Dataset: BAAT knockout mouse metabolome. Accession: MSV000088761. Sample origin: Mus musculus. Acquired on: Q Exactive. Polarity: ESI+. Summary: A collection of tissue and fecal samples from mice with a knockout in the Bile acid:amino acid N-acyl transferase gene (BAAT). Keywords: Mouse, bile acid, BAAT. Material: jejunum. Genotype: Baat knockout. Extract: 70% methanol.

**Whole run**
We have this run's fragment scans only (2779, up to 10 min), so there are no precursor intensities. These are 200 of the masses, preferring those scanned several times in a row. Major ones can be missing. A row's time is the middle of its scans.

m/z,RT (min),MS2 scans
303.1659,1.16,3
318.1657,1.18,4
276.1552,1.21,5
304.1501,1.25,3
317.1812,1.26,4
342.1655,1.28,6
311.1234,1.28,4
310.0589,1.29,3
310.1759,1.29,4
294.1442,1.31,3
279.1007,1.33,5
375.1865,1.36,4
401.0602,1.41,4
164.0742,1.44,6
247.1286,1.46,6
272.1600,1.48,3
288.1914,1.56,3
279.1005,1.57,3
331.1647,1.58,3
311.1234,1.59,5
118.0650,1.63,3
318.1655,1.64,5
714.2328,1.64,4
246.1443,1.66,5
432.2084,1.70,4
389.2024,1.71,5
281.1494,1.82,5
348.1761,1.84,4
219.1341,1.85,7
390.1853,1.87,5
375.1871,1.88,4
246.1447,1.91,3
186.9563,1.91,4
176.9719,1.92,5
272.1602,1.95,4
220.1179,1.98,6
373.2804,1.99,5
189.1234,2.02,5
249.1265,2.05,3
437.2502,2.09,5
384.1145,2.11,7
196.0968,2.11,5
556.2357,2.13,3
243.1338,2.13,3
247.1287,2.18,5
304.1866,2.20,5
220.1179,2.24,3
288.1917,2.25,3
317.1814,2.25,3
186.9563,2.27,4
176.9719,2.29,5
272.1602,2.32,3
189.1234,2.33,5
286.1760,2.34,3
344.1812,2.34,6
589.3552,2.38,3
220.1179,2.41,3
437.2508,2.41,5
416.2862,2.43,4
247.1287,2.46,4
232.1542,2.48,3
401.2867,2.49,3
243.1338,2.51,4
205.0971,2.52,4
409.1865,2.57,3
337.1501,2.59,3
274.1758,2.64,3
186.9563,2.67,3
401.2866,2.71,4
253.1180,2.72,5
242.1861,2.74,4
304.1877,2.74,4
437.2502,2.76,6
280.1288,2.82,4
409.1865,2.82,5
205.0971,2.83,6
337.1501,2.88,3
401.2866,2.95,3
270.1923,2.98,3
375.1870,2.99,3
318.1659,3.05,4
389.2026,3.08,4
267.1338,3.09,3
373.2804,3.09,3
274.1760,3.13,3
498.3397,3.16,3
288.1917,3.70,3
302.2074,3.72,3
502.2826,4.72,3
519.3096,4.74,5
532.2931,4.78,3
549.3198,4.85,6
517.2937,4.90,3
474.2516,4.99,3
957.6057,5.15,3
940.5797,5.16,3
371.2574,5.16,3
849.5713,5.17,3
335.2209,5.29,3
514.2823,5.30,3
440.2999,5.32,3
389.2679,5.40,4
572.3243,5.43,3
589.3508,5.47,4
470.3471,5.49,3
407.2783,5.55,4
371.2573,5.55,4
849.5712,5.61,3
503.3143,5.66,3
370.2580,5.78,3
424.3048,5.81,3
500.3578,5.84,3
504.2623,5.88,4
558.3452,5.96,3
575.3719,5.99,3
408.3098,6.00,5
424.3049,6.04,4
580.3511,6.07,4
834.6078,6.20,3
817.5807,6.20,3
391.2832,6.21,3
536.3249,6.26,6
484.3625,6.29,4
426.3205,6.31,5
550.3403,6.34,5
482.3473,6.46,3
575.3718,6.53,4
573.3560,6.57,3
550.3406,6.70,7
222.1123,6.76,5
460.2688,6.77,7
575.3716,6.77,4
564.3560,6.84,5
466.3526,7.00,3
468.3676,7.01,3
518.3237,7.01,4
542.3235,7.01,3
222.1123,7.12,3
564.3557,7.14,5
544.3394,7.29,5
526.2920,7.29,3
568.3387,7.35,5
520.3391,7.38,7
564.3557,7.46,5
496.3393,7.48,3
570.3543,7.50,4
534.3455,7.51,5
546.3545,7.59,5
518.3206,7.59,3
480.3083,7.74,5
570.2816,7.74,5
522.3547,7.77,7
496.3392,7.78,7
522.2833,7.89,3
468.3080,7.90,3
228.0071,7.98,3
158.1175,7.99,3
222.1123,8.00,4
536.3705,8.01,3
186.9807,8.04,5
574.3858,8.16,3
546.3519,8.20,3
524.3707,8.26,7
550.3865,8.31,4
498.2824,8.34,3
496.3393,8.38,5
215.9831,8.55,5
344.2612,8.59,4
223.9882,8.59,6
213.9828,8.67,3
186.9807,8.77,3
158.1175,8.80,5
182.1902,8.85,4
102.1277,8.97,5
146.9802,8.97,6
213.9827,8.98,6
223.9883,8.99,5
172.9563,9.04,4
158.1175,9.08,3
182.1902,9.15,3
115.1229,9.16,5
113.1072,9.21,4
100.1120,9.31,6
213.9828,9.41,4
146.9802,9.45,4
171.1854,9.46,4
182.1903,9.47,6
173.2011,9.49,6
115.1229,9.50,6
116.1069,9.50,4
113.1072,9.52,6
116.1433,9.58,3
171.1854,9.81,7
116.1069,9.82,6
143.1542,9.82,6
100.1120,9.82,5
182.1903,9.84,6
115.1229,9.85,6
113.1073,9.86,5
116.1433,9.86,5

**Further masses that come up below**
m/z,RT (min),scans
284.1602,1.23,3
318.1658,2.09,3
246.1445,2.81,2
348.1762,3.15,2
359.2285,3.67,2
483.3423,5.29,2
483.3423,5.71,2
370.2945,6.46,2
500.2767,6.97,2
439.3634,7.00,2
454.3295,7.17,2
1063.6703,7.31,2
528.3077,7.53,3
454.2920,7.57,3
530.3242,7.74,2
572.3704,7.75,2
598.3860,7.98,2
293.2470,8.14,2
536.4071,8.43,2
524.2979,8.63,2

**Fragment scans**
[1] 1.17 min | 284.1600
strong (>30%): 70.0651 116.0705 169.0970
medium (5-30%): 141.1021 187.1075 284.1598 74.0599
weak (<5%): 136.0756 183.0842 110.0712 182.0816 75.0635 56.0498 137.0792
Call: Likely Pro-Ala-Pro, CC(NC(=O)C1CCCN1)C(=O)N1CCCC1C(=O)O or a close isomer (C13H21N3O4, [M+H]+).
Peak formulas, by exact mass: 70.0651 C4H8N+; 74.0599 C3H8NO+; 116.0705 C5H10NO2+; 141.1021 C7H13N2O+; 169.0970 C8H13N2O2+; 187.1075 C8H15N2O3+; 284.1598 C13H22N3O4+ precursor

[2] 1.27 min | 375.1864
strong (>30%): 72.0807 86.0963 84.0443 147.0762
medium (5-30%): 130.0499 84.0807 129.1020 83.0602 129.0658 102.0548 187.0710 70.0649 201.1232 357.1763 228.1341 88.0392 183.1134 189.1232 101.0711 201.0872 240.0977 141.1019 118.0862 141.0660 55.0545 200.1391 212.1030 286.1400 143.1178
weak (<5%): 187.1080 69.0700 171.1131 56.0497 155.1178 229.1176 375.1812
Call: Tentatively Leu-Asp-Gln, CC(C)CC(N)C(=O)NC(CC(=O)O)C(=O)NC(CCC(N)=O)C(=O)O or a related isomer (C15H26N4O7, [M+H]+). Likely class: Polypeptides.
Candidates for C15H26N4O7 [M+H]+, with the chance of each: Leu-Asp-Gln, CC(C)CC(N)C(=O)NC(CC(=O)O)C(=O)NC(CCC(N)=O)C(=O)O, p=16%; none of these, p=84%
Peak formulas, by exact mass: 55.0545 C4H7+; 56.0497 C3H6N+; 69.0700 C5H9+; 70.0649 C4H8N+; 72.0807 C4H10N+; 83.0602 C4H7N2+; 84.0443 C4H6NO+; 84.0807 C5H10N+; 86.0963 C5H12N+; 88.0392 C3H6NO2+; 101.0711 C4H9N2O+; 102.0548 C4H8NO2+; 118.0862 C5H12NO2+; 129.0658 C5H9N2O2+; 129.1020 C6H13N2O+; 130.0499 C5H8NO3+; 141.0660 C6H9N2O2+; 141.1019 C7H13N2O+; 143.1178 C7H15N2O+; 147.0762 C5H11N2O3+; 171.1131 C8H15N2O2+; 183.1134 C9H15N2O2+; 187.0710 C7H11N2O4+; 187.1080 C8H15N2O3+; 189.1232 C8H17N2O3+; 200.1391 C9H18N3O2+; 201.0872 C8H13N2O4+; 201.1232 C9H17N2O3+; 212.1030 C9H14N3O3+; 228.1341 C10H18N3O3+; 240.0977 C10H14N3O4+; 286.1400 C12H20N3O5+; 357.1763 C15H25N4O6+

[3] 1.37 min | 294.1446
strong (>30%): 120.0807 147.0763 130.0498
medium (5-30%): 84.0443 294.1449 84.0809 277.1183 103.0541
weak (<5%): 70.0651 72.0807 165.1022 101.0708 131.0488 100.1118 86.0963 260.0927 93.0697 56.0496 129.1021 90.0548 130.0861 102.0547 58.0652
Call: [M+H]+ of C14H19N3O4. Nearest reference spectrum Phe-Gln, C(CC(N)=O)C(NC(=O)C(N)Cc1ccccc1)C(=O)O; the fit is partial, so an isomer is as likely. Belongs to Organic acids and derivatives / Carboxylic acids and derivatives.
Peak formulas, by exact mass: 84.0443 C4H6NO+; 84.0809 C5H10N+; 86.0963 C5H12N+; 90.0548 C3H8NO2+; 101.0708 C4H9N2O+; 120.0807 C8H10N+; 129.1021 C6H13N2O+; 130.0498 C5H8NO3+; 130.0861 C6H12NO2+; 131.0488 C9H7O+; 147.0763 C5H11N2O3+; 165.1022 C9H13N2O+; 277.1183 C14H17N2O4+; 294.1449 C14H20N3O4+ precursor

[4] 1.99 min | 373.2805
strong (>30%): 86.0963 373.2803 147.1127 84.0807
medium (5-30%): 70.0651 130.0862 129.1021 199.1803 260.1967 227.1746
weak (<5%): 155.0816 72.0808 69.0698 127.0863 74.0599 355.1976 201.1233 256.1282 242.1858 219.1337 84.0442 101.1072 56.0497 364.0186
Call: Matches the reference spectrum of isoleucylisoleucyllysine. Formula C18H36N4O4, ion [M+H]+, structure CCC(C)C(N)C(=O)NC(C(=O)NC(CCCCN)C(=O)O)C(C)CC. No standard was run, so an isomer is possible.
Peak formulas, by exact mass: 70.0651 C4H8N+; 72.0808 C4H10N+; 74.0599 C3H8NO+; 84.0442 C4H6NO+; 84.0807 C5H10N+; 86.0963 C5H12N+; 101.1072 C5H13N2+; 129.1021 C6H13N2O+; 130.0862 C6H12NO2+; 147.1127 C6H15N2O2+; 199.1803 C11H23N2O+; 227.1746 C12H23N2O2+; 242.1858 C12H24N3O2+; 260.1967 C12H26N3O3+; 373.2803 C18H37N4O4+ precursor

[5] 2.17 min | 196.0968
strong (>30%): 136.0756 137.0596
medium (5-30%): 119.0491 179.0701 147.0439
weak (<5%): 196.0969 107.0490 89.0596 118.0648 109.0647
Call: Putatively Tyrosine methyl ester (C10H13NO3, [M+H]+): COC(=O)C(N)Cc1ccc(O)cc1.
Peak formulas, by exact mass: 119.0491 C8H7O+; 136.0756 C8H10NO+ tyrosine immonium; 137.0596 C8H9O2+; 147.0439 C9H7O2+; 179.0701 C10H11O3+; 196.0969 C10H14NO3+ precursor

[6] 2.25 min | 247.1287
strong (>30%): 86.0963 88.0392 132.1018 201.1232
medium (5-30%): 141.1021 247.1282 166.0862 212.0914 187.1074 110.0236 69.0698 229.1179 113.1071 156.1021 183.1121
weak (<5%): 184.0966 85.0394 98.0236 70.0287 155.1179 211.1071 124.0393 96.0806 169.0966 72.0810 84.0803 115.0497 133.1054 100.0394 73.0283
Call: C10H18N2O5, seen as [M+H]+. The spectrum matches aspartylleucine, N(C(=O)C(N)CC(=O)O)C(CC(C)C)C(=O)O (MSI level 2). Stereochemistry is not determined. Class: Carboxylic acids and derivatives.
Peak formulas, by exact mass: 69.0698 C5H9+; 70.0287 C3H4NO+; 72.0810 C4H10N+; 84.0803 C5H10N+; 85.0394 C3H5N2O+; 86.0963 C5H12N+; 88.0392 C3H6NO2+; 98.0236 C4H4NO2+; 110.0236 C5H4NO2+; 113.1071 C6H13N2+; 115.0497 C4H7N2O2+; 124.0393 C6H6NO2+; 132.1018 C6H14NO2+; 141.1021 C7H13N2O+; 155.1179 C8H15N2O+; 156.1021 C8H14NO2+; 166.0862 C9H12NO2+; 169.0966 C8H13N2O2+; 183.1121 C9H15N2O2+; 184.0966 C9H14NO3+; 187.1074 C8H15N2O3+; 201.1232 C9H17N2O3+; 212.0914 C10H14NO4+; 229.1179 C10H17N2O4+; 247.1282 C10H19N2O5+ precursor

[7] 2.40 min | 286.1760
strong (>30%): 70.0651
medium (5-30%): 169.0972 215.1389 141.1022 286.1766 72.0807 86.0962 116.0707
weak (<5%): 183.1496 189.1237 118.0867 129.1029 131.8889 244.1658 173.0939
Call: Tentatively Ala-Pro-Val, CC(N)C(=O)N1CCCC1C(=O)NC(C(=O)O)C(C)C or a related isomer (C13H23N3O4, [M+H]+). Likely class: Carboxylic acids and derivatives.
Peak formulas, by exact mass: 70.0651 C4H8N+; 72.0807 C4H10N+; 86.0962 C5H12N+; 116.0707 C5H10NO2+; 141.1022 C7H13N2O+; 169.0972 C8H13N2O2+; 215.1389 C10H19N2O3+; 286.1766 C13H24N3O4+ precursor

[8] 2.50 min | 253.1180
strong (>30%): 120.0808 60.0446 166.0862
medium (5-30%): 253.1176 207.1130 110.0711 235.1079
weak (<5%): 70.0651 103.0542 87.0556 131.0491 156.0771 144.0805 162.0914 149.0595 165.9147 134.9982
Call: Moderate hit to Ser-phe, NC(CO)C(=O)NC(Cc1ccccc1)C(=O)O; C12H16N2O4 as [M+H]+. The formula is firmer than the structure. Compound class: Organic acids and derivatives > Carboxylic acids and derivatives.
Peak formulas, by exact mass: 60.0446 C2H6NO+; 70.0651 C4H8N+; 87.0556 C3H7N2O+; 120.0808 C8H10N+; 131.0491 C9H7O+; 144.0805 C10H10N+; 149.0595 C9H9O2+; 162.0914 C10H12NO+; 166.0862 C9H12NO2+; 207.1130 C11H15N2O2+; 235.1079 C12H15N2O3+; 253.1176 C12H17N2O4+ precursor

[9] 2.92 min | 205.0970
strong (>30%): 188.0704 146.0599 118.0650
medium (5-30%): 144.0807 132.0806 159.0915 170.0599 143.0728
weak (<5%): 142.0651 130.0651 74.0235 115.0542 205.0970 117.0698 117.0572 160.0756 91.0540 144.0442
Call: C11H12N2O2, seen as [M+H]+. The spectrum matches Tryptophan, NC(Cc1c[nH]c2ccccc12)C(=O)O (MSI level 2).
Peak formulas, by exact mass: 74.0235 C2H4NO2+; 91.0540 C7H7+; 115.0542 C9H7+; 117.0698 C9H9+; 118.0650 C8H8N+; 130.0651 C9H8N+ indolylmethyl (quinolinium); 132.0806 C9H10N+; 142.0651 C10H8N+; 144.0807 C10H10N+; 146.0599 C9H8NO+; 159.0915 C10H11N2+ tryptophan immonium; 160.0756 C10H10NO+; 170.0599 C11H8NO+; 188.0704 C11H10NO2+; 205.0970 C11H13N2O2+ precursor

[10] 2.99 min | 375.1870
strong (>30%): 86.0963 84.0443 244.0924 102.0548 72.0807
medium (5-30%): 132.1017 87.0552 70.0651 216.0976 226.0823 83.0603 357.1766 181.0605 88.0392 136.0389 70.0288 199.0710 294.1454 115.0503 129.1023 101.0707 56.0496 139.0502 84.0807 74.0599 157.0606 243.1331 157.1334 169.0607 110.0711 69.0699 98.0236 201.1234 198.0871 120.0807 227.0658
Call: Tentatively Asn-Glu-Ile, CCC(C)C(NC(=O)C(CCC(=O)O)NC(=O)C(N)CC(N)=O)C(=O)O or a related isomer (C15H26N4O7, [M+H]+).
Candidates for C15H26N4O7 [M+H]+, with the chance of each: Asn-Glu-Ile, CCC(C)C(NC(=O)C(CCC(=O)O)NC(=O)C(N)CC(N)=O)C(=O)O, p=34%; Asn-Glu-Leu, CC(C)CC(NC(=O)C(CCC(=O)O)NC(=O)C(N)CC(N)=O)C(=O)O, p=3%; none of these, p=63%
Peak formulas, by exact mass: 56.0496 C3H6N+; 69.0699 C5H9+; 70.0288 C3H4NO+; 70.0651 C4H8N+; 72.0807 C4H10N+; 74.0599 C3H8NO+; 83.0603 C4H7N2+; 84.0443 C4H6NO+; 84.0807 C5H10N+; 86.0963 C5H12N+; 87.0552 C3H7N2O+; 88.0392 C3H6NO2+; 98.0236 C4H4NO2+; 101.0707 C4H9N2O+; 102.0548 C4H8NO2+; 110.0711 C5H8N3+; 115.0503 C4H7N2O2+; 120.0807 C8H10N+; 129.1023 C6H13N2O+; 132.1017 C6H14NO2+; 136.0389 C7H6NO2+; 139.0502 C6H7N2O2+; 157.0606 C6H9N2O3+; 157.1334 C8H17N2O+; 169.0607 C7H9N2O3+; 181.0605 C8H9N2O3+; 198.0871 C8H12N3O3+; 199.0710 C8H11N2O4+; 201.1234 C9H17N2O3+; 216.0976 C8H14N3O4+; 226.0823 C9H12N3O4+; 227.0658 C9H11N2O5+; 243.1331 C11H19N2O4+; 244.0924 C9H14N3O5+; 294.1454 C14H20N3O4+; 357.1766 C15H25N4O6+

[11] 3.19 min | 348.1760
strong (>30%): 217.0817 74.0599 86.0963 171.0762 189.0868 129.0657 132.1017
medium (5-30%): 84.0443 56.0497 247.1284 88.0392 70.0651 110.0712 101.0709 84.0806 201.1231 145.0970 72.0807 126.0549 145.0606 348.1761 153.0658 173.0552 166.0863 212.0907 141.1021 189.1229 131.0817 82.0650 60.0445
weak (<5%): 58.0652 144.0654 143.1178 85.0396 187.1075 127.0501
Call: Tentatively Thr-Asp-Ile, CCC(C)C(NC(=O)C(CC(=O)O)NC(=O)C(N)C(C)O)C(=O)O or a related isomer (C14H25N3O7, [M+H]+).
Candidates for C14H25N3O7 [M+H]+, with the chance of each: Thr-Asp-Ile, CCC(C)C(NC(=O)C(CC(=O)O)NC(=O)C(N)C(C)O)C(=O)O, p=29%; Thr-Asp-Leu, CC(C)CC(NC(=O)C(CC(=O)O)NC(=O)C(N)C(C)O)C(=O)O, p=10%; none of these, p=61%
Peak formulas, by exact mass: 56.0497 C3H6N+; 58.0652 C3H8N+; 60.0445 C2H6NO+; 70.0651 C4H8N+; 72.0807 C4H10N+; 74.0599 C3H8NO+; 82.0650 C5H8N+; 84.0443 C4H6NO+; 84.0806 C5H10N+; 85.0396 C3H5N2O+; 86.0963 C5H12N+; 88.0392 C3H6NO2+; 101.0709 C4H9N2O+; 110.0712 C5H8N3+; 126.0549 C6H8NO2+; 129.0657 C5H9N2O2+; 131.0817 C5H11N2O2+; 132.1017 C6H14NO2+; 141.1021 C7H13N2O+; 143.1178 C7H15N2O+; 144.0654 C6H10NO3+; 145.0606 C5H9N2O3+; 145.0970 C6H13N2O2+; 153.0658 C7H9N2O2+; 166.0863 C9H12NO2+; 171.0762 C7H11N2O3+; 173.0552 C6H9N2O4+; 187.1075 C8H15N2O3+; 189.0868 C7H13N2O4+; 189.1229 C8H17N2O3+; 201.1231 C9H17N2O3+; 212.0907 C10H14NO4+; 217.0817 C8H13N2O5+; 247.1284 C10H19N2O5+; 348.1761 C14H26N3O7+ precursor

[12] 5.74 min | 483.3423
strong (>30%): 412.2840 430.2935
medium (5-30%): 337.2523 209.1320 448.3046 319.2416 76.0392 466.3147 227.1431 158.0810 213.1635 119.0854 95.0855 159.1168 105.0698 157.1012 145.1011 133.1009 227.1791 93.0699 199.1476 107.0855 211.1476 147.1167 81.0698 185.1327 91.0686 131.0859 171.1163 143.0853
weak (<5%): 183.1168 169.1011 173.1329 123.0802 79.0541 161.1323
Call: Formula C26H43NO6, ion [M+NH4]+. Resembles glycocholic acid (CC(CCC(=O)NCC(=O)O)C1CCC2C3C(O)CC4CC(O)CCC4(C)C3CC(O)C12C) but not peak for peak; possibly an isomer. Class: Lipids and lipid-like molecules / Steroids and steroid derivatives.
Peak formulas, by exact mass: 76.0392 C2H6NO2+; 81.0698 C6H9+; 95.0855 C7H11+; 107.0855 C8H11+; 133.1009 C10H13+; 145.1011 C11H13+; 147.1167 C11H15+; 157.1012 C12H13+; 158.0810 C7H12NO3+; 159.1168 C12H15+; 161.1323 C12H17+; 185.1327 C14H17+; 199.1476 C15H19+; 209.1320 C16H17+; 211.1476 C16H19+; 213.1635 C16H21+; 227.1431 C16H19O+; 227.1791 C17H23+; 319.2416 C24H31+; 337.2523 C24H33O+; 412.2840 C26H38NO3+; 430.2935 C26H40NO4+

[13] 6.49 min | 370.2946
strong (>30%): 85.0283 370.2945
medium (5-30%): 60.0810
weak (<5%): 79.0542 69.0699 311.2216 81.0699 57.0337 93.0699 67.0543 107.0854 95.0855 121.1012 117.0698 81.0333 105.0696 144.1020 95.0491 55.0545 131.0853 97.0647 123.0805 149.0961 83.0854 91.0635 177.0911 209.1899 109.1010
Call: Fragments are those of a acylcarnitine. Mass fits CAR 14:1, C21H39NO4, as [M+H]+.
Peak formulas, by exact mass: 60.0810 C3H10N+; 69.0699 C5H9+; 79.0542 C6H7+; 85.0283 C4H5O2+; 370.2945 C21H40NO4+ precursor

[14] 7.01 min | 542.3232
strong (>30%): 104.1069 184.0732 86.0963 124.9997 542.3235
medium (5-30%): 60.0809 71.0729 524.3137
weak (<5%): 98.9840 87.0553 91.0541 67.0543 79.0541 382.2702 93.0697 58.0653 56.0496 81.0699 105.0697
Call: lysophosphatidylcholine; LPC 20:5; C28H48NO7P; [M+H]+.
Peak formulas, by exact mass: 60.0809 C3H10N+; 86.0963 C5H12N+; 104.1069 C5H14NO+; 124.9997 C2H6O4P+; 184.0732 C5H15NO4P+; 524.3137 C28H47NO6P+; 542.3235 C28H49NO7P+ precursor

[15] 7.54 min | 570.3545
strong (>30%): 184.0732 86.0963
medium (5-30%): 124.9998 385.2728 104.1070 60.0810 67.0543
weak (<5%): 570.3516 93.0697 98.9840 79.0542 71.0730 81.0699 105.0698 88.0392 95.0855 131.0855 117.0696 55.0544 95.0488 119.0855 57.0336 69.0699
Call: LPC 22:5, C30H52NO7P, [M+H]+; lysophosphatidylcholine by its class-specific fragments.
Peak formulas, by exact mass: 60.0810 C3H10N+; 67.0543 C5H7+; 79.0542 C6H7+; 86.0963 C5H12N+; 93.0697 C7H9+; 98.9840 H4O4P+; 104.1070 C5H14NO+; 124.9998 C2H6O4P+; 184.0732 C5H15NO4P+; 385.2728 C25H37O3+; 570.3516 C30H53NO7P+ precursor

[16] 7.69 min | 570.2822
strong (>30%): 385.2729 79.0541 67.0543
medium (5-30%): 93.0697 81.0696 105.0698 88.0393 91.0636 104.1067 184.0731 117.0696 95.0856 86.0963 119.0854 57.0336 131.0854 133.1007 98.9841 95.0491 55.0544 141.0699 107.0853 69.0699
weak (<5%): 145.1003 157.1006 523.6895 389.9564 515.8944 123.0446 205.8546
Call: Probably LPS 22:6, C28H44NO9P, as [M+H]+.
Peak formulas, by exact mass: 55.0544 C4H7+; 57.0336 C3H5O+; 67.0543 C5H7+; 69.0699 C5H9+; 79.0541 C6H7+; 81.0696 C6H9+; 86.0963 C5H12N+; 88.0393 C3H6NO2+; 93.0697 C7H9+; 95.0491 C6H7O+; 95.0856 C7H11+; 98.9841 H4O4P+; 104.1067 C5H14NO+; 105.0698 C8H9+; 107.0853 C8H11+; 117.0696 C9H9+; 119.0854 C9H11+; 131.0854 C10H11+; 133.1007 C10H13+; 141.0699 C11H9+; 145.1003 C11H13+; 157.1006 C12H13+; 184.0731 C5H15NO4P+; 385.2729 C25H37O3+

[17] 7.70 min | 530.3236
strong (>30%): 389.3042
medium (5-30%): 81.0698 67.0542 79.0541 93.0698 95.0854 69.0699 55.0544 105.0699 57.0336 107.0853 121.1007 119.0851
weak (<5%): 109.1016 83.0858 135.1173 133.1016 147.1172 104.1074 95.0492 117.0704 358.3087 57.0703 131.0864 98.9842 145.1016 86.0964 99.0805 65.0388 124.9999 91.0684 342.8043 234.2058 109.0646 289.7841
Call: lysophosphatidylethanolamine; LPE 22:4; C27H48NO7P; [M+H]+.
Peak formulas, by exact mass: 55.0544 C4H7+; 57.0336 C3H5O+; 67.0542 C5H7+; 69.0699 C5H9+; 79.0541 C6H7+; 81.0698 C6H9+; 93.0698 C7H9+; 95.0854 C7H11+; 105.0699 C8H9+; 107.0853 C8H11+; 109.1016 C8H13+; 119.0851 C9H11+; 121.1007 C9H13+; 389.3042 C25H41O3+

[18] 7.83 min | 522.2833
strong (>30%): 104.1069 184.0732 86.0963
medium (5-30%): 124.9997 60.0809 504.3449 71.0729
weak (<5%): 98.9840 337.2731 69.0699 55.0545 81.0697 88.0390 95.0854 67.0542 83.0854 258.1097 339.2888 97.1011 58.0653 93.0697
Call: Probably LPS 18:2, C24H44NO9P, as [M+H]+. A better scan would help confirm this.
Peak formulas, by exact mass: 60.0809 C3H10N+; 86.0963 C5H12N+; 98.9840 H4O4P+; 104.1069 C5H14NO+; 124.9997 C2H6O4P+; 184.0732 C5H15NO4P+

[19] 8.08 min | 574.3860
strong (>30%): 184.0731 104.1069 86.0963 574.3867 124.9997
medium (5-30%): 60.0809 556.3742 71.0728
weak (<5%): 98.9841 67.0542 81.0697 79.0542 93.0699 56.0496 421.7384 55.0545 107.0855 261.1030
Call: Fragments are those of a lysophosphatidylcholine. Mass fits LPC 22:3, C30H56NO7P, as [M+H]+. Double-bond position and branching are not determined.
Peak formulas, by exact mass: 60.0809 C3H10N+; 86.0963 C5H12N+; 104.1069 C5H14NO+; 124.9997 C2H6O4P+; 184.0731 C5H15NO4P+; 556.3742 C30H55NO6P+; 574.3867 C30H57NO7P+ precursor

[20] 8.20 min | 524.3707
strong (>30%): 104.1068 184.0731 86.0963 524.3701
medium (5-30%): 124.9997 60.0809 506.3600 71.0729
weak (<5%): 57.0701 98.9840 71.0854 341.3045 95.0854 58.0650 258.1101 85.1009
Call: Lipid: LPC 18:0 (C26H54NO7P, [M+H]+). Branching and the place of the chain on the backbone are not determined.
Peak formulas, by exact mass: 60.0809 C3H10N+; 86.0963 C5H12N+; 104.1068 C5H14NO+; 124.9997 C2H6O4P+; 184.0731 C5H15NO4P+; 506.3600 C26H53NO6P+; 524.3701 C26H55NO7P+ precursor

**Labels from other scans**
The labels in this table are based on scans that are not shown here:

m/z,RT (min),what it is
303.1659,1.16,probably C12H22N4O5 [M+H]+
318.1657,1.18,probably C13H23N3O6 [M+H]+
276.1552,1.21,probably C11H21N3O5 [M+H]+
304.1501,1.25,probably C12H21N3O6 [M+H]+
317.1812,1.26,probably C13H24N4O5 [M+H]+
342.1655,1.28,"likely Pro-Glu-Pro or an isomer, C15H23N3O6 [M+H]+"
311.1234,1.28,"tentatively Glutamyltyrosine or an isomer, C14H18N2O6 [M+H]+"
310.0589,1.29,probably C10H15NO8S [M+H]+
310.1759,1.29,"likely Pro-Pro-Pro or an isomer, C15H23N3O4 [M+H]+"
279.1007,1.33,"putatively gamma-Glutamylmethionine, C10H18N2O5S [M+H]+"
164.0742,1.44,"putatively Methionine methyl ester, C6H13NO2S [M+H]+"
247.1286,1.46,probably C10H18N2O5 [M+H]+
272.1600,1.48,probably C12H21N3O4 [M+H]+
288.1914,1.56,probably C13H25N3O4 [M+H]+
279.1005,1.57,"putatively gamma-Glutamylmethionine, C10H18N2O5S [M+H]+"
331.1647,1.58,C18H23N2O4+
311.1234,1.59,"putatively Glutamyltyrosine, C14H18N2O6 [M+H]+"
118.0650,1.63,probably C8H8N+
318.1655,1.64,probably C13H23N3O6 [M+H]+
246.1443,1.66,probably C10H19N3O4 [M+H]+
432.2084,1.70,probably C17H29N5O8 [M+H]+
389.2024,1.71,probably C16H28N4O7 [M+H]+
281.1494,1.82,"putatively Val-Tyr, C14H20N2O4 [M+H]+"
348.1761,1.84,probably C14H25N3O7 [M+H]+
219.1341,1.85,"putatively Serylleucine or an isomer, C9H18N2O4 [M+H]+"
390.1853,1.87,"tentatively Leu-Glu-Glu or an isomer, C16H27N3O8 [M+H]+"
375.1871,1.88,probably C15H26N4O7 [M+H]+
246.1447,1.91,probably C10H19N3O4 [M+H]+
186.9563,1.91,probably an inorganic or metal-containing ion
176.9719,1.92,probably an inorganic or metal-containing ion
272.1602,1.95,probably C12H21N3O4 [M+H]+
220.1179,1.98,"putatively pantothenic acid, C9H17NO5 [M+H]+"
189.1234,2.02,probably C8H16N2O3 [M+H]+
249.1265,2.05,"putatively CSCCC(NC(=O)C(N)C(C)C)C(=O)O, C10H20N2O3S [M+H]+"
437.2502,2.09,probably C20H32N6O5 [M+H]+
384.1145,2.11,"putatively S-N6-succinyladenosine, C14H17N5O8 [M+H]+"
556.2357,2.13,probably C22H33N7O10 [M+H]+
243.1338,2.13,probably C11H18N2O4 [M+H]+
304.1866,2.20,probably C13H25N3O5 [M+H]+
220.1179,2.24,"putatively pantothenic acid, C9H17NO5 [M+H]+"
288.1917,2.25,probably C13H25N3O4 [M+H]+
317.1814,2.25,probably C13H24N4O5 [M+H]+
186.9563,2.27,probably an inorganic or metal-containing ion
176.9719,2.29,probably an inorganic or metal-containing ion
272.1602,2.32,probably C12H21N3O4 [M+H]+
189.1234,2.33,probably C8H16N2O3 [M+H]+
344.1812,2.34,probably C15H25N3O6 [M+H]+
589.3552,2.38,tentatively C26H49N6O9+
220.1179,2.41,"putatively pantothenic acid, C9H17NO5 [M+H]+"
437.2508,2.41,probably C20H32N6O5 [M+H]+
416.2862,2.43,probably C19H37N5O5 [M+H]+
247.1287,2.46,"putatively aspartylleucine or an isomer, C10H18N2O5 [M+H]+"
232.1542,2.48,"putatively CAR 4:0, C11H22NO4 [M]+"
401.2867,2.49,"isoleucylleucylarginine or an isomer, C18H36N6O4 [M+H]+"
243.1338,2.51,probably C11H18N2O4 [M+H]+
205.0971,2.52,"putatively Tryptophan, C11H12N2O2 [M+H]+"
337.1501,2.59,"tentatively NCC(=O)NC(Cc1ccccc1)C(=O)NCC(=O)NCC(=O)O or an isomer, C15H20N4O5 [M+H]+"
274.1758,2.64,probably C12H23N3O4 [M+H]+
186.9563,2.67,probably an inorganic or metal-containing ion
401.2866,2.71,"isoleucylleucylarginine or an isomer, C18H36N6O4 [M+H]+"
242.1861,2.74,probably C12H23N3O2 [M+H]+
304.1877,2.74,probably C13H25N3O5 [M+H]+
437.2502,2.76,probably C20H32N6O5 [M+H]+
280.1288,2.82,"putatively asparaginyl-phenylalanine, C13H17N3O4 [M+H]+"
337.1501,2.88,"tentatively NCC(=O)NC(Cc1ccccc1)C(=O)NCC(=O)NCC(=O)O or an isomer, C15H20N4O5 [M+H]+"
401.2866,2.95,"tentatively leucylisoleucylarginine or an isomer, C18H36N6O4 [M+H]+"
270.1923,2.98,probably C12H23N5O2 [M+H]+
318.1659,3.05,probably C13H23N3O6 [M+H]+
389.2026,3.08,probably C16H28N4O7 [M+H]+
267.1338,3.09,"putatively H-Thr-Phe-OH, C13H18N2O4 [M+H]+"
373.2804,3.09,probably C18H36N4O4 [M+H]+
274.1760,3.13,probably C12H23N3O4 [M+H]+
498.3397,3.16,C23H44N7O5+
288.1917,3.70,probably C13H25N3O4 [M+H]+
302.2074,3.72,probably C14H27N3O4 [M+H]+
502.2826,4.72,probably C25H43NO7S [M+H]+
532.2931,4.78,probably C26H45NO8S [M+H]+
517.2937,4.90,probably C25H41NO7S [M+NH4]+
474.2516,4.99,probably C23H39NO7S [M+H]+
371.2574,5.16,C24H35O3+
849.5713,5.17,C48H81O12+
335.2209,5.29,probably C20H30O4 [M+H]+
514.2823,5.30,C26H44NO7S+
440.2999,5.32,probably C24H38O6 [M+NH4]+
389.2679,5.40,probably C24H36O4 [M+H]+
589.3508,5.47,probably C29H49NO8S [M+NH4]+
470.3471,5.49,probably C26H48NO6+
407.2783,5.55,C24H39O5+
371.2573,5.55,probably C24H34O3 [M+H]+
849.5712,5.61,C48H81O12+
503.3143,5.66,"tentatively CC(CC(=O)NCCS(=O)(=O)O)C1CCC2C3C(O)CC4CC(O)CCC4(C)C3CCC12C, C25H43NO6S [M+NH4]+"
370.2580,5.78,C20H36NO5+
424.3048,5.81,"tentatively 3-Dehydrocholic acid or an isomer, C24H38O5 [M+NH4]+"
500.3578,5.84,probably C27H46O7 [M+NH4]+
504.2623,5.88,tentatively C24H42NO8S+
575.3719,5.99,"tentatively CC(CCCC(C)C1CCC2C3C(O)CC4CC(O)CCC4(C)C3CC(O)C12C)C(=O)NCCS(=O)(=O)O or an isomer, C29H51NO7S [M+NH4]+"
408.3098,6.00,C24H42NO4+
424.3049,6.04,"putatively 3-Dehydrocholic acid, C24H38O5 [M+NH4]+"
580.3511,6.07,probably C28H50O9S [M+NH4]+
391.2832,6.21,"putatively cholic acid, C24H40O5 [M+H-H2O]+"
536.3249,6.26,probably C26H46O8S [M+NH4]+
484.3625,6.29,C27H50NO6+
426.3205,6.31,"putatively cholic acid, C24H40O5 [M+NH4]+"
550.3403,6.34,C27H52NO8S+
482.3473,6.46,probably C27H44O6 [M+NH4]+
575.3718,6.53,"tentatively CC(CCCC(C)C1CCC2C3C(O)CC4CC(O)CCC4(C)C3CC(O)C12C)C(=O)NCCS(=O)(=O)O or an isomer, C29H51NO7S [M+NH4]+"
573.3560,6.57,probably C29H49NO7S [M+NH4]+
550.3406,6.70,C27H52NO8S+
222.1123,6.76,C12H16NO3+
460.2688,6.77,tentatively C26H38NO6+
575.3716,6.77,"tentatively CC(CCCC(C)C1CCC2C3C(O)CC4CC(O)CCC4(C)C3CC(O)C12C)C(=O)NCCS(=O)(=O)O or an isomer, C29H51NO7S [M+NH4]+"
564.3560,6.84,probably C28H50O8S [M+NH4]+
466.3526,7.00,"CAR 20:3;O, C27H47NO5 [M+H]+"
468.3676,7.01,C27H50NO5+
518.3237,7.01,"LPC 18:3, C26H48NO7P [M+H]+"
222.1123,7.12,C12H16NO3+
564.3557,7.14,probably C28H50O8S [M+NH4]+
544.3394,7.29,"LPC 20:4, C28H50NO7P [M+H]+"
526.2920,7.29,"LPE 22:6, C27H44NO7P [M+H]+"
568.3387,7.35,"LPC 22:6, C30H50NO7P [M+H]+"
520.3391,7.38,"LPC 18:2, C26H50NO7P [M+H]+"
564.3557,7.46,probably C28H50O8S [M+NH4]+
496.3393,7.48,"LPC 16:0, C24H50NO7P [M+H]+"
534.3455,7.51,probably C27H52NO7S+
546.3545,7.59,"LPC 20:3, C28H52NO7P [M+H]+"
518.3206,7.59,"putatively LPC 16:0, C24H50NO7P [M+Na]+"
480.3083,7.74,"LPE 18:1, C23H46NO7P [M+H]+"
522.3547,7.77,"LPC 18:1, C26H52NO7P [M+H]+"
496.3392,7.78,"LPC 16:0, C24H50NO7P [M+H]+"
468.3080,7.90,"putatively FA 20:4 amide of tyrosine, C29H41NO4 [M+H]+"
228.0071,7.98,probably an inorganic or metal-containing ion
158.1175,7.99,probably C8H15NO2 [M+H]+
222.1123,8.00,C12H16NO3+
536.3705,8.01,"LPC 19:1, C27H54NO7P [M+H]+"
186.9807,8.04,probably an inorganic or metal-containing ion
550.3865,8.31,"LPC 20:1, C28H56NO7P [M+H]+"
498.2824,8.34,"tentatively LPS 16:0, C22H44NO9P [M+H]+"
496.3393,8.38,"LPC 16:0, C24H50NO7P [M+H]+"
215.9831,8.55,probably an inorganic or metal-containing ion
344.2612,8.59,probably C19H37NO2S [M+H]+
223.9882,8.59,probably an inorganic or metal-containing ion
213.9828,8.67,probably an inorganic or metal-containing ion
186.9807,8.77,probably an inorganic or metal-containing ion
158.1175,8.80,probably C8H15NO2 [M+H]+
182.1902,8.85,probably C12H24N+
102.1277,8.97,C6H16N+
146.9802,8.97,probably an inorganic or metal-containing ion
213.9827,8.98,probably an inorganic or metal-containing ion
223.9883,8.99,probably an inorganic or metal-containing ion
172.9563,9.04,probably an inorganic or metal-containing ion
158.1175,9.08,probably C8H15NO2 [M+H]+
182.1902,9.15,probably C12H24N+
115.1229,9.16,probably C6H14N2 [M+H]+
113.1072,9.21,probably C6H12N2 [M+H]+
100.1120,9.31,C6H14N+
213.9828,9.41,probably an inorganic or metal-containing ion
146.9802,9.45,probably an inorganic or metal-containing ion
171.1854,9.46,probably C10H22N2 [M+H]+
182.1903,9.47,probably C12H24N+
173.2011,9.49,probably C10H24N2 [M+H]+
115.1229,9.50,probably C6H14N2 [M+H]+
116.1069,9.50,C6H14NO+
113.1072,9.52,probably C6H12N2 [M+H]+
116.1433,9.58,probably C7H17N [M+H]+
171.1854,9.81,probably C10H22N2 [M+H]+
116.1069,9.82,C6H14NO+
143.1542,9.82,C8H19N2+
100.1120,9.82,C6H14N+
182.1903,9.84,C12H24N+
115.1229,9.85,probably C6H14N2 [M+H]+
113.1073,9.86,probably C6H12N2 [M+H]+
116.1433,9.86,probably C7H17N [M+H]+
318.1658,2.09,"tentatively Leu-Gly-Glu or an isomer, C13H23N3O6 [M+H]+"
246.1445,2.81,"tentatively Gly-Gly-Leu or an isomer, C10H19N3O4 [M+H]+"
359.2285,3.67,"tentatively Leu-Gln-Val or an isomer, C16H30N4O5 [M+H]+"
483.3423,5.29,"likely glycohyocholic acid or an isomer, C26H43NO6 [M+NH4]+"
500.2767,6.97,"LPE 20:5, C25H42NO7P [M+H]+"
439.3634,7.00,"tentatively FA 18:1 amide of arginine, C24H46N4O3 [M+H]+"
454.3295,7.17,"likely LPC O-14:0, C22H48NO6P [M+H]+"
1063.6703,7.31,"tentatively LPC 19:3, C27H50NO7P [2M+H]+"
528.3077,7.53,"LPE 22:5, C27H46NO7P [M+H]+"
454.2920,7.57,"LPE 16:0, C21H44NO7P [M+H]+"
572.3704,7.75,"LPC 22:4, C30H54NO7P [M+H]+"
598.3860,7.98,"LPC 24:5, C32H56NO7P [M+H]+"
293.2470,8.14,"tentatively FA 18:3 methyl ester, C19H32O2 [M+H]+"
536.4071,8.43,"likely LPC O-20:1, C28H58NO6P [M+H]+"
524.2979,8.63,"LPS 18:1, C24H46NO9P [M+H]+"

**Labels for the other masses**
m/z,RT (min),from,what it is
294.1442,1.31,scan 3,"tentatively Phe-Gln or an isomer, C14H19N3O4 [M+H]+"
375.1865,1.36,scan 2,"tentatively Leu-Asp-Gln or an isomer, C15H26N4O7 [M+H]+"
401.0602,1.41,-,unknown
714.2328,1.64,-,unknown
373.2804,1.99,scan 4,"putatively isoleucylisoleucyllysine or an isomer, C18H36N4O4 [M+H]+"
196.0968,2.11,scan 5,"putatively Tyrosine methyl ester, C10H13NO3 [M+H]+"
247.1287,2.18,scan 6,"putatively aspartylleucine or an isomer, C10H18N2O5 [M+H]+"
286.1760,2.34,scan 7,"tentatively Ala-Pro-Val or an isomer, C13H23N3O4 [M+H]+"
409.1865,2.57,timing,probably [2M+H]+ of the molecule that gives 205.0971 (putatively Tryptophan)
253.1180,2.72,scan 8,"tentatively Ser-phe or an isomer, C12H16N2O4 [M+H]+"
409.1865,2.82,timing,probably [2M+H]+ of the molecule that gives 205.0971 (putatively Tryptophan)
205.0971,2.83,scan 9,"putatively Tryptophan, C11H12N2O2 [M+H]+"
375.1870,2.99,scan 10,"tentatively Asn-Glu-Ile or an isomer, C15H26N4O7 [M+H]+"
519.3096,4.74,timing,probably [M+NH4]+ of the molecule that gives 502.2826 (C25H43NO7S)
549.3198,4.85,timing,probably [M+NH4]+ of the molecule that gives 532.2931 (C26H45NO8S)
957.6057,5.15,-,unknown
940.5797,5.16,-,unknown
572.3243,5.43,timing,probably [M+H]+ of the molecule that gives 589.3508 (C29H49NO8S)
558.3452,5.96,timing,probably [M+H]+ of the molecule that gives 575.3719 (C29H51NO7S)
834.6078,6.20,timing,probably [2M+NH4]+ of the molecule that gives 391.2832 (putatively cholic acid)
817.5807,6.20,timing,probably [2M+H]+ of the molecule that gives 391.2832 (putatively cholic acid)
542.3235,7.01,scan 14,"LPC 20:5, C28H48NO7P [M+H]+"
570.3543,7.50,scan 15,"LPC 22:5, C30H52NO7P [M+H]+"
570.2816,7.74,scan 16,"likely LPS 22:6, C28H44NO9P [M+H]+"
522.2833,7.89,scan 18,"likely LPS 18:2, C24H44NO9P [M+H]+"
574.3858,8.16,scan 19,"LPC 22:3, C30H56NO7P [M+H]+"
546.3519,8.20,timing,probably [M+Na]+ of the molecule that gives 524.3707 (LPC 18:0)
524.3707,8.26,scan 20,"LPC 18:0, C26H54NO7P [M+H]+"
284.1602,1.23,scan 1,"likely Pro-Ala-Pro or an isomer, C13H21N3O4 [M+H]+"
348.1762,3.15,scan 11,"tentatively Thr-Asp-Ile or an isomer, C14H25N3O7 [M+H]+"
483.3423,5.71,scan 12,"tentatively glycocholic acid or an isomer, C26H43NO6 [M+NH4]+"
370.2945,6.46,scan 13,"CAR 14:1, C21H39NO4 [M+H]+"
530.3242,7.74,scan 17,"LPE 22:4, C27H48NO7P [M+H]+"

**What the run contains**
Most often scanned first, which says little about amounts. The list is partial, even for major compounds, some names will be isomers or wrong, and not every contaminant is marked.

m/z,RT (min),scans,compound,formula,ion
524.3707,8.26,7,LPC 18:0,C26H54NO7P,[M+H]+
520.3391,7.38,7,LPC 18:2,C26H50NO7P,[M+H]+
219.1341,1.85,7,putatively Serylleucine or an isomer,C9H18N2O4,[M+H]+
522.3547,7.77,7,LPC 18:1,C26H52NO7P,[M+H]+
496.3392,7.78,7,LPC 16:0,C24H50NO7P,[M+H]+
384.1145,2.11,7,putatively S-N6-succinyladenosine,C14H17N5O8,[M+H]+
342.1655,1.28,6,likely Pro-Glu-Pro or an isomer,C15H23N3O6,[M+H]+
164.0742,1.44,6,putatively Methionine methyl ester,C6H13NO2S,[M+H]+
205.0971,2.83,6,putatively Tryptophan,C11H12N2O2,[M+H]+
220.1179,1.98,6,putatively pantothenic acid,C9H17NO5,[M+H]+
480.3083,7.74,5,LPE 18:1,C23H46NO7P,[M+H]+
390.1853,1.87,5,tentatively Leu-Glu-Glu or an isomer,C16H27N3O8,[M+H]+
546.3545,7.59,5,LPC 20:3,C28H52NO7P,[M+H]+
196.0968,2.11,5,putatively Tyrosine methyl ester,C10H13NO3,[M+H]+
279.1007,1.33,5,putatively gamma-Glutamylmethionine,C10H18N2O5S,[M+H]+
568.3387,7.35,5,LPC 22:6,C30H50NO7P,[M+H]+
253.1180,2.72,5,tentatively Ser-phe or an isomer,C12H16N2O4,[M+H]+
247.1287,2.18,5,putatively aspartylleucine or an isomer,C10H18N2O5,[M+H]+
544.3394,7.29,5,LPC 20:4,C28H50NO7P,[M+H]+
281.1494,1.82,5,putatively Val-Tyr,C14H20N2O4,[M+H]+
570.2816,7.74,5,likely LPS 22:6,C28H44NO9P,[M+H]+
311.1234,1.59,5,putatively Glutamyltyrosine,C14H18N2O6,[M+H]+
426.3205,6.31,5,putatively cholic acid,C24H40O5,[M+NH4]+
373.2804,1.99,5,putatively isoleucylisoleucyllysine or an isomer,C18H36N4O4,[M+H]+
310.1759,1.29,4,likely Pro-Pro-Pro or an isomer,C15H23N3O4,[M+H]+
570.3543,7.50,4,LPC 22:5,C30H52NO7P,[M+H]+
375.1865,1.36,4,tentatively Leu-Asp-Gln or an isomer,C15H26N4O7,[M+H]+
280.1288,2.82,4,putatively asparaginyl-phenylalanine,C13H17N3O4,[M+H]+
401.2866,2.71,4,isoleucylleucylarginine or an isomer,C18H36N6O4,[M+H]+
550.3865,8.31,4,LPC 20:1,C28H56NO7P,[M+H]+
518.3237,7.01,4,LPC 18:3,C26H48NO7P,[M+H]+
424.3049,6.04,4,putatively 3-Dehydrocholic acid,C24H38O5,[M+NH4]+
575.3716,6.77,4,tentatively CC(CCCC(C)C1CCC2C3C(O)CC4CC(O)CCC4(C)C3CC(O)C12C)C(=O)NCCS(=O)(=O)O or an isomer,C29H51NO7S,[M+NH4]+
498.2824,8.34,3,tentatively LPS 16:0,C22H44NO9P,[M+H]+
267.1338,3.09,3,putatively H-Thr-Phe-OH,C13H18N2O4,[M+H]+
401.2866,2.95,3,tentatively leucylisoleucylarginine or an isomer,C18H36N6O4,[M+H]+
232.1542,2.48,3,putatively CAR 4:0,C11H22NO4,[M]+
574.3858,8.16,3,LPC 22:3,C30H56NO7P,[M+H]+
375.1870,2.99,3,tentatively Asn-Glu-Ile or an isomer,C15H26N4O7,[M+H]+
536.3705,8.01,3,LPC 19:1,C27H54NO7P,[M+H]+
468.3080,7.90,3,putatively FA 20:4 amide of tyrosine,C29H41NO4,[M+H]+
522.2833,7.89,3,likely LPS 18:2,C24H44NO9P,[M+H]+
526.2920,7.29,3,LPE 22:6,C27H44NO7P,[M+H]+
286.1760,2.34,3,tentatively Ala-Pro-Val or an isomer,C13H23N3O4,[M+H]+
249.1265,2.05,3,putatively CSCCC(NC(=O)C(N)C(C)C)C(=O)O,C10H20N2O3S,[M+H]+
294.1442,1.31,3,tentatively Phe-Gln or an isomer,C14H19N3O4,[M+H]+
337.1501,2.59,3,tentatively NCC(=O)NC(Cc1ccccc1)C(=O)NCC(=O)NCC(=O)O or an isomer,C15H20N4O5,[M+H]+
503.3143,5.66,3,tentatively CC(CC(=O)NCCS(=O)(=O)O)C1CCC2C3C(O)CC4CC(O)CCC4(C)C3CCC12C,C25H43NO6S,[M+NH4]+
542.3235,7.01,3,LPC 20:5,C28H48NO7P,[M+H]+
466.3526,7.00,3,CAR 20:3;O,C27H47NO5,[M+H]+
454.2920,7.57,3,LPE 16:0,C21H44NO7P,[M+H]+
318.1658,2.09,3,tentatively Leu-Gly-Glu or an isomer,C13H23N3O6,[M+H]+
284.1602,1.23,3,likely Pro-Ala-Pro or an isomer,C13H21N3O4,[M+H]+
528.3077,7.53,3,LPE 22:5,C27H46NO7P,[M+H]+
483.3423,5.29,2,likely glycohyocholic acid or an isomer,C26H43NO6,[M+NH4]+
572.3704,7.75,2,LPC 22:4,C30H54NO7P,[M+H]+
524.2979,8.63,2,LPS 18:1,C24H46NO9P,[M+H]+
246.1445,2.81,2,tentatively Gly-Gly-Leu or an isomer,C10H19N3O4,[M+H]+
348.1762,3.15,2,tentatively Thr-Asp-Ile or an isomer,C14H25N3O7,[M+H]+
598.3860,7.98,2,LPC 24:5,C32H56NO7P,[M+H]+
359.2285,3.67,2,tentatively Leu-Gln-Val or an isomer,C16H30N4O5,[M+H]+
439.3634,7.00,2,tentatively FA 18:1 amide of arginine,C24H46N4O3,[M+H]+
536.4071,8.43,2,likely LPC O-20:1,C28H58NO6P,[M+H]+
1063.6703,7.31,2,tentatively LPC 19:3,C27H50NO7P,[2M+H]+
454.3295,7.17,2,likely LPC O-14:0,C22H48NO6P,[M+H]+
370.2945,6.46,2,CAR 14:1,C21H39NO4,[M+H]+
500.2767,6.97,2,LPE 20:5,C25H42NO7P,[M+H]+
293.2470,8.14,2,tentatively FA 18:3 methyl ester,C19H32O2,[M+H]+
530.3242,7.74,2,LPE 22:4,C27H48NO7P,[M+H]+
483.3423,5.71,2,tentatively glycocholic acid or an isomer,C26H43NO6,[M+NH4]+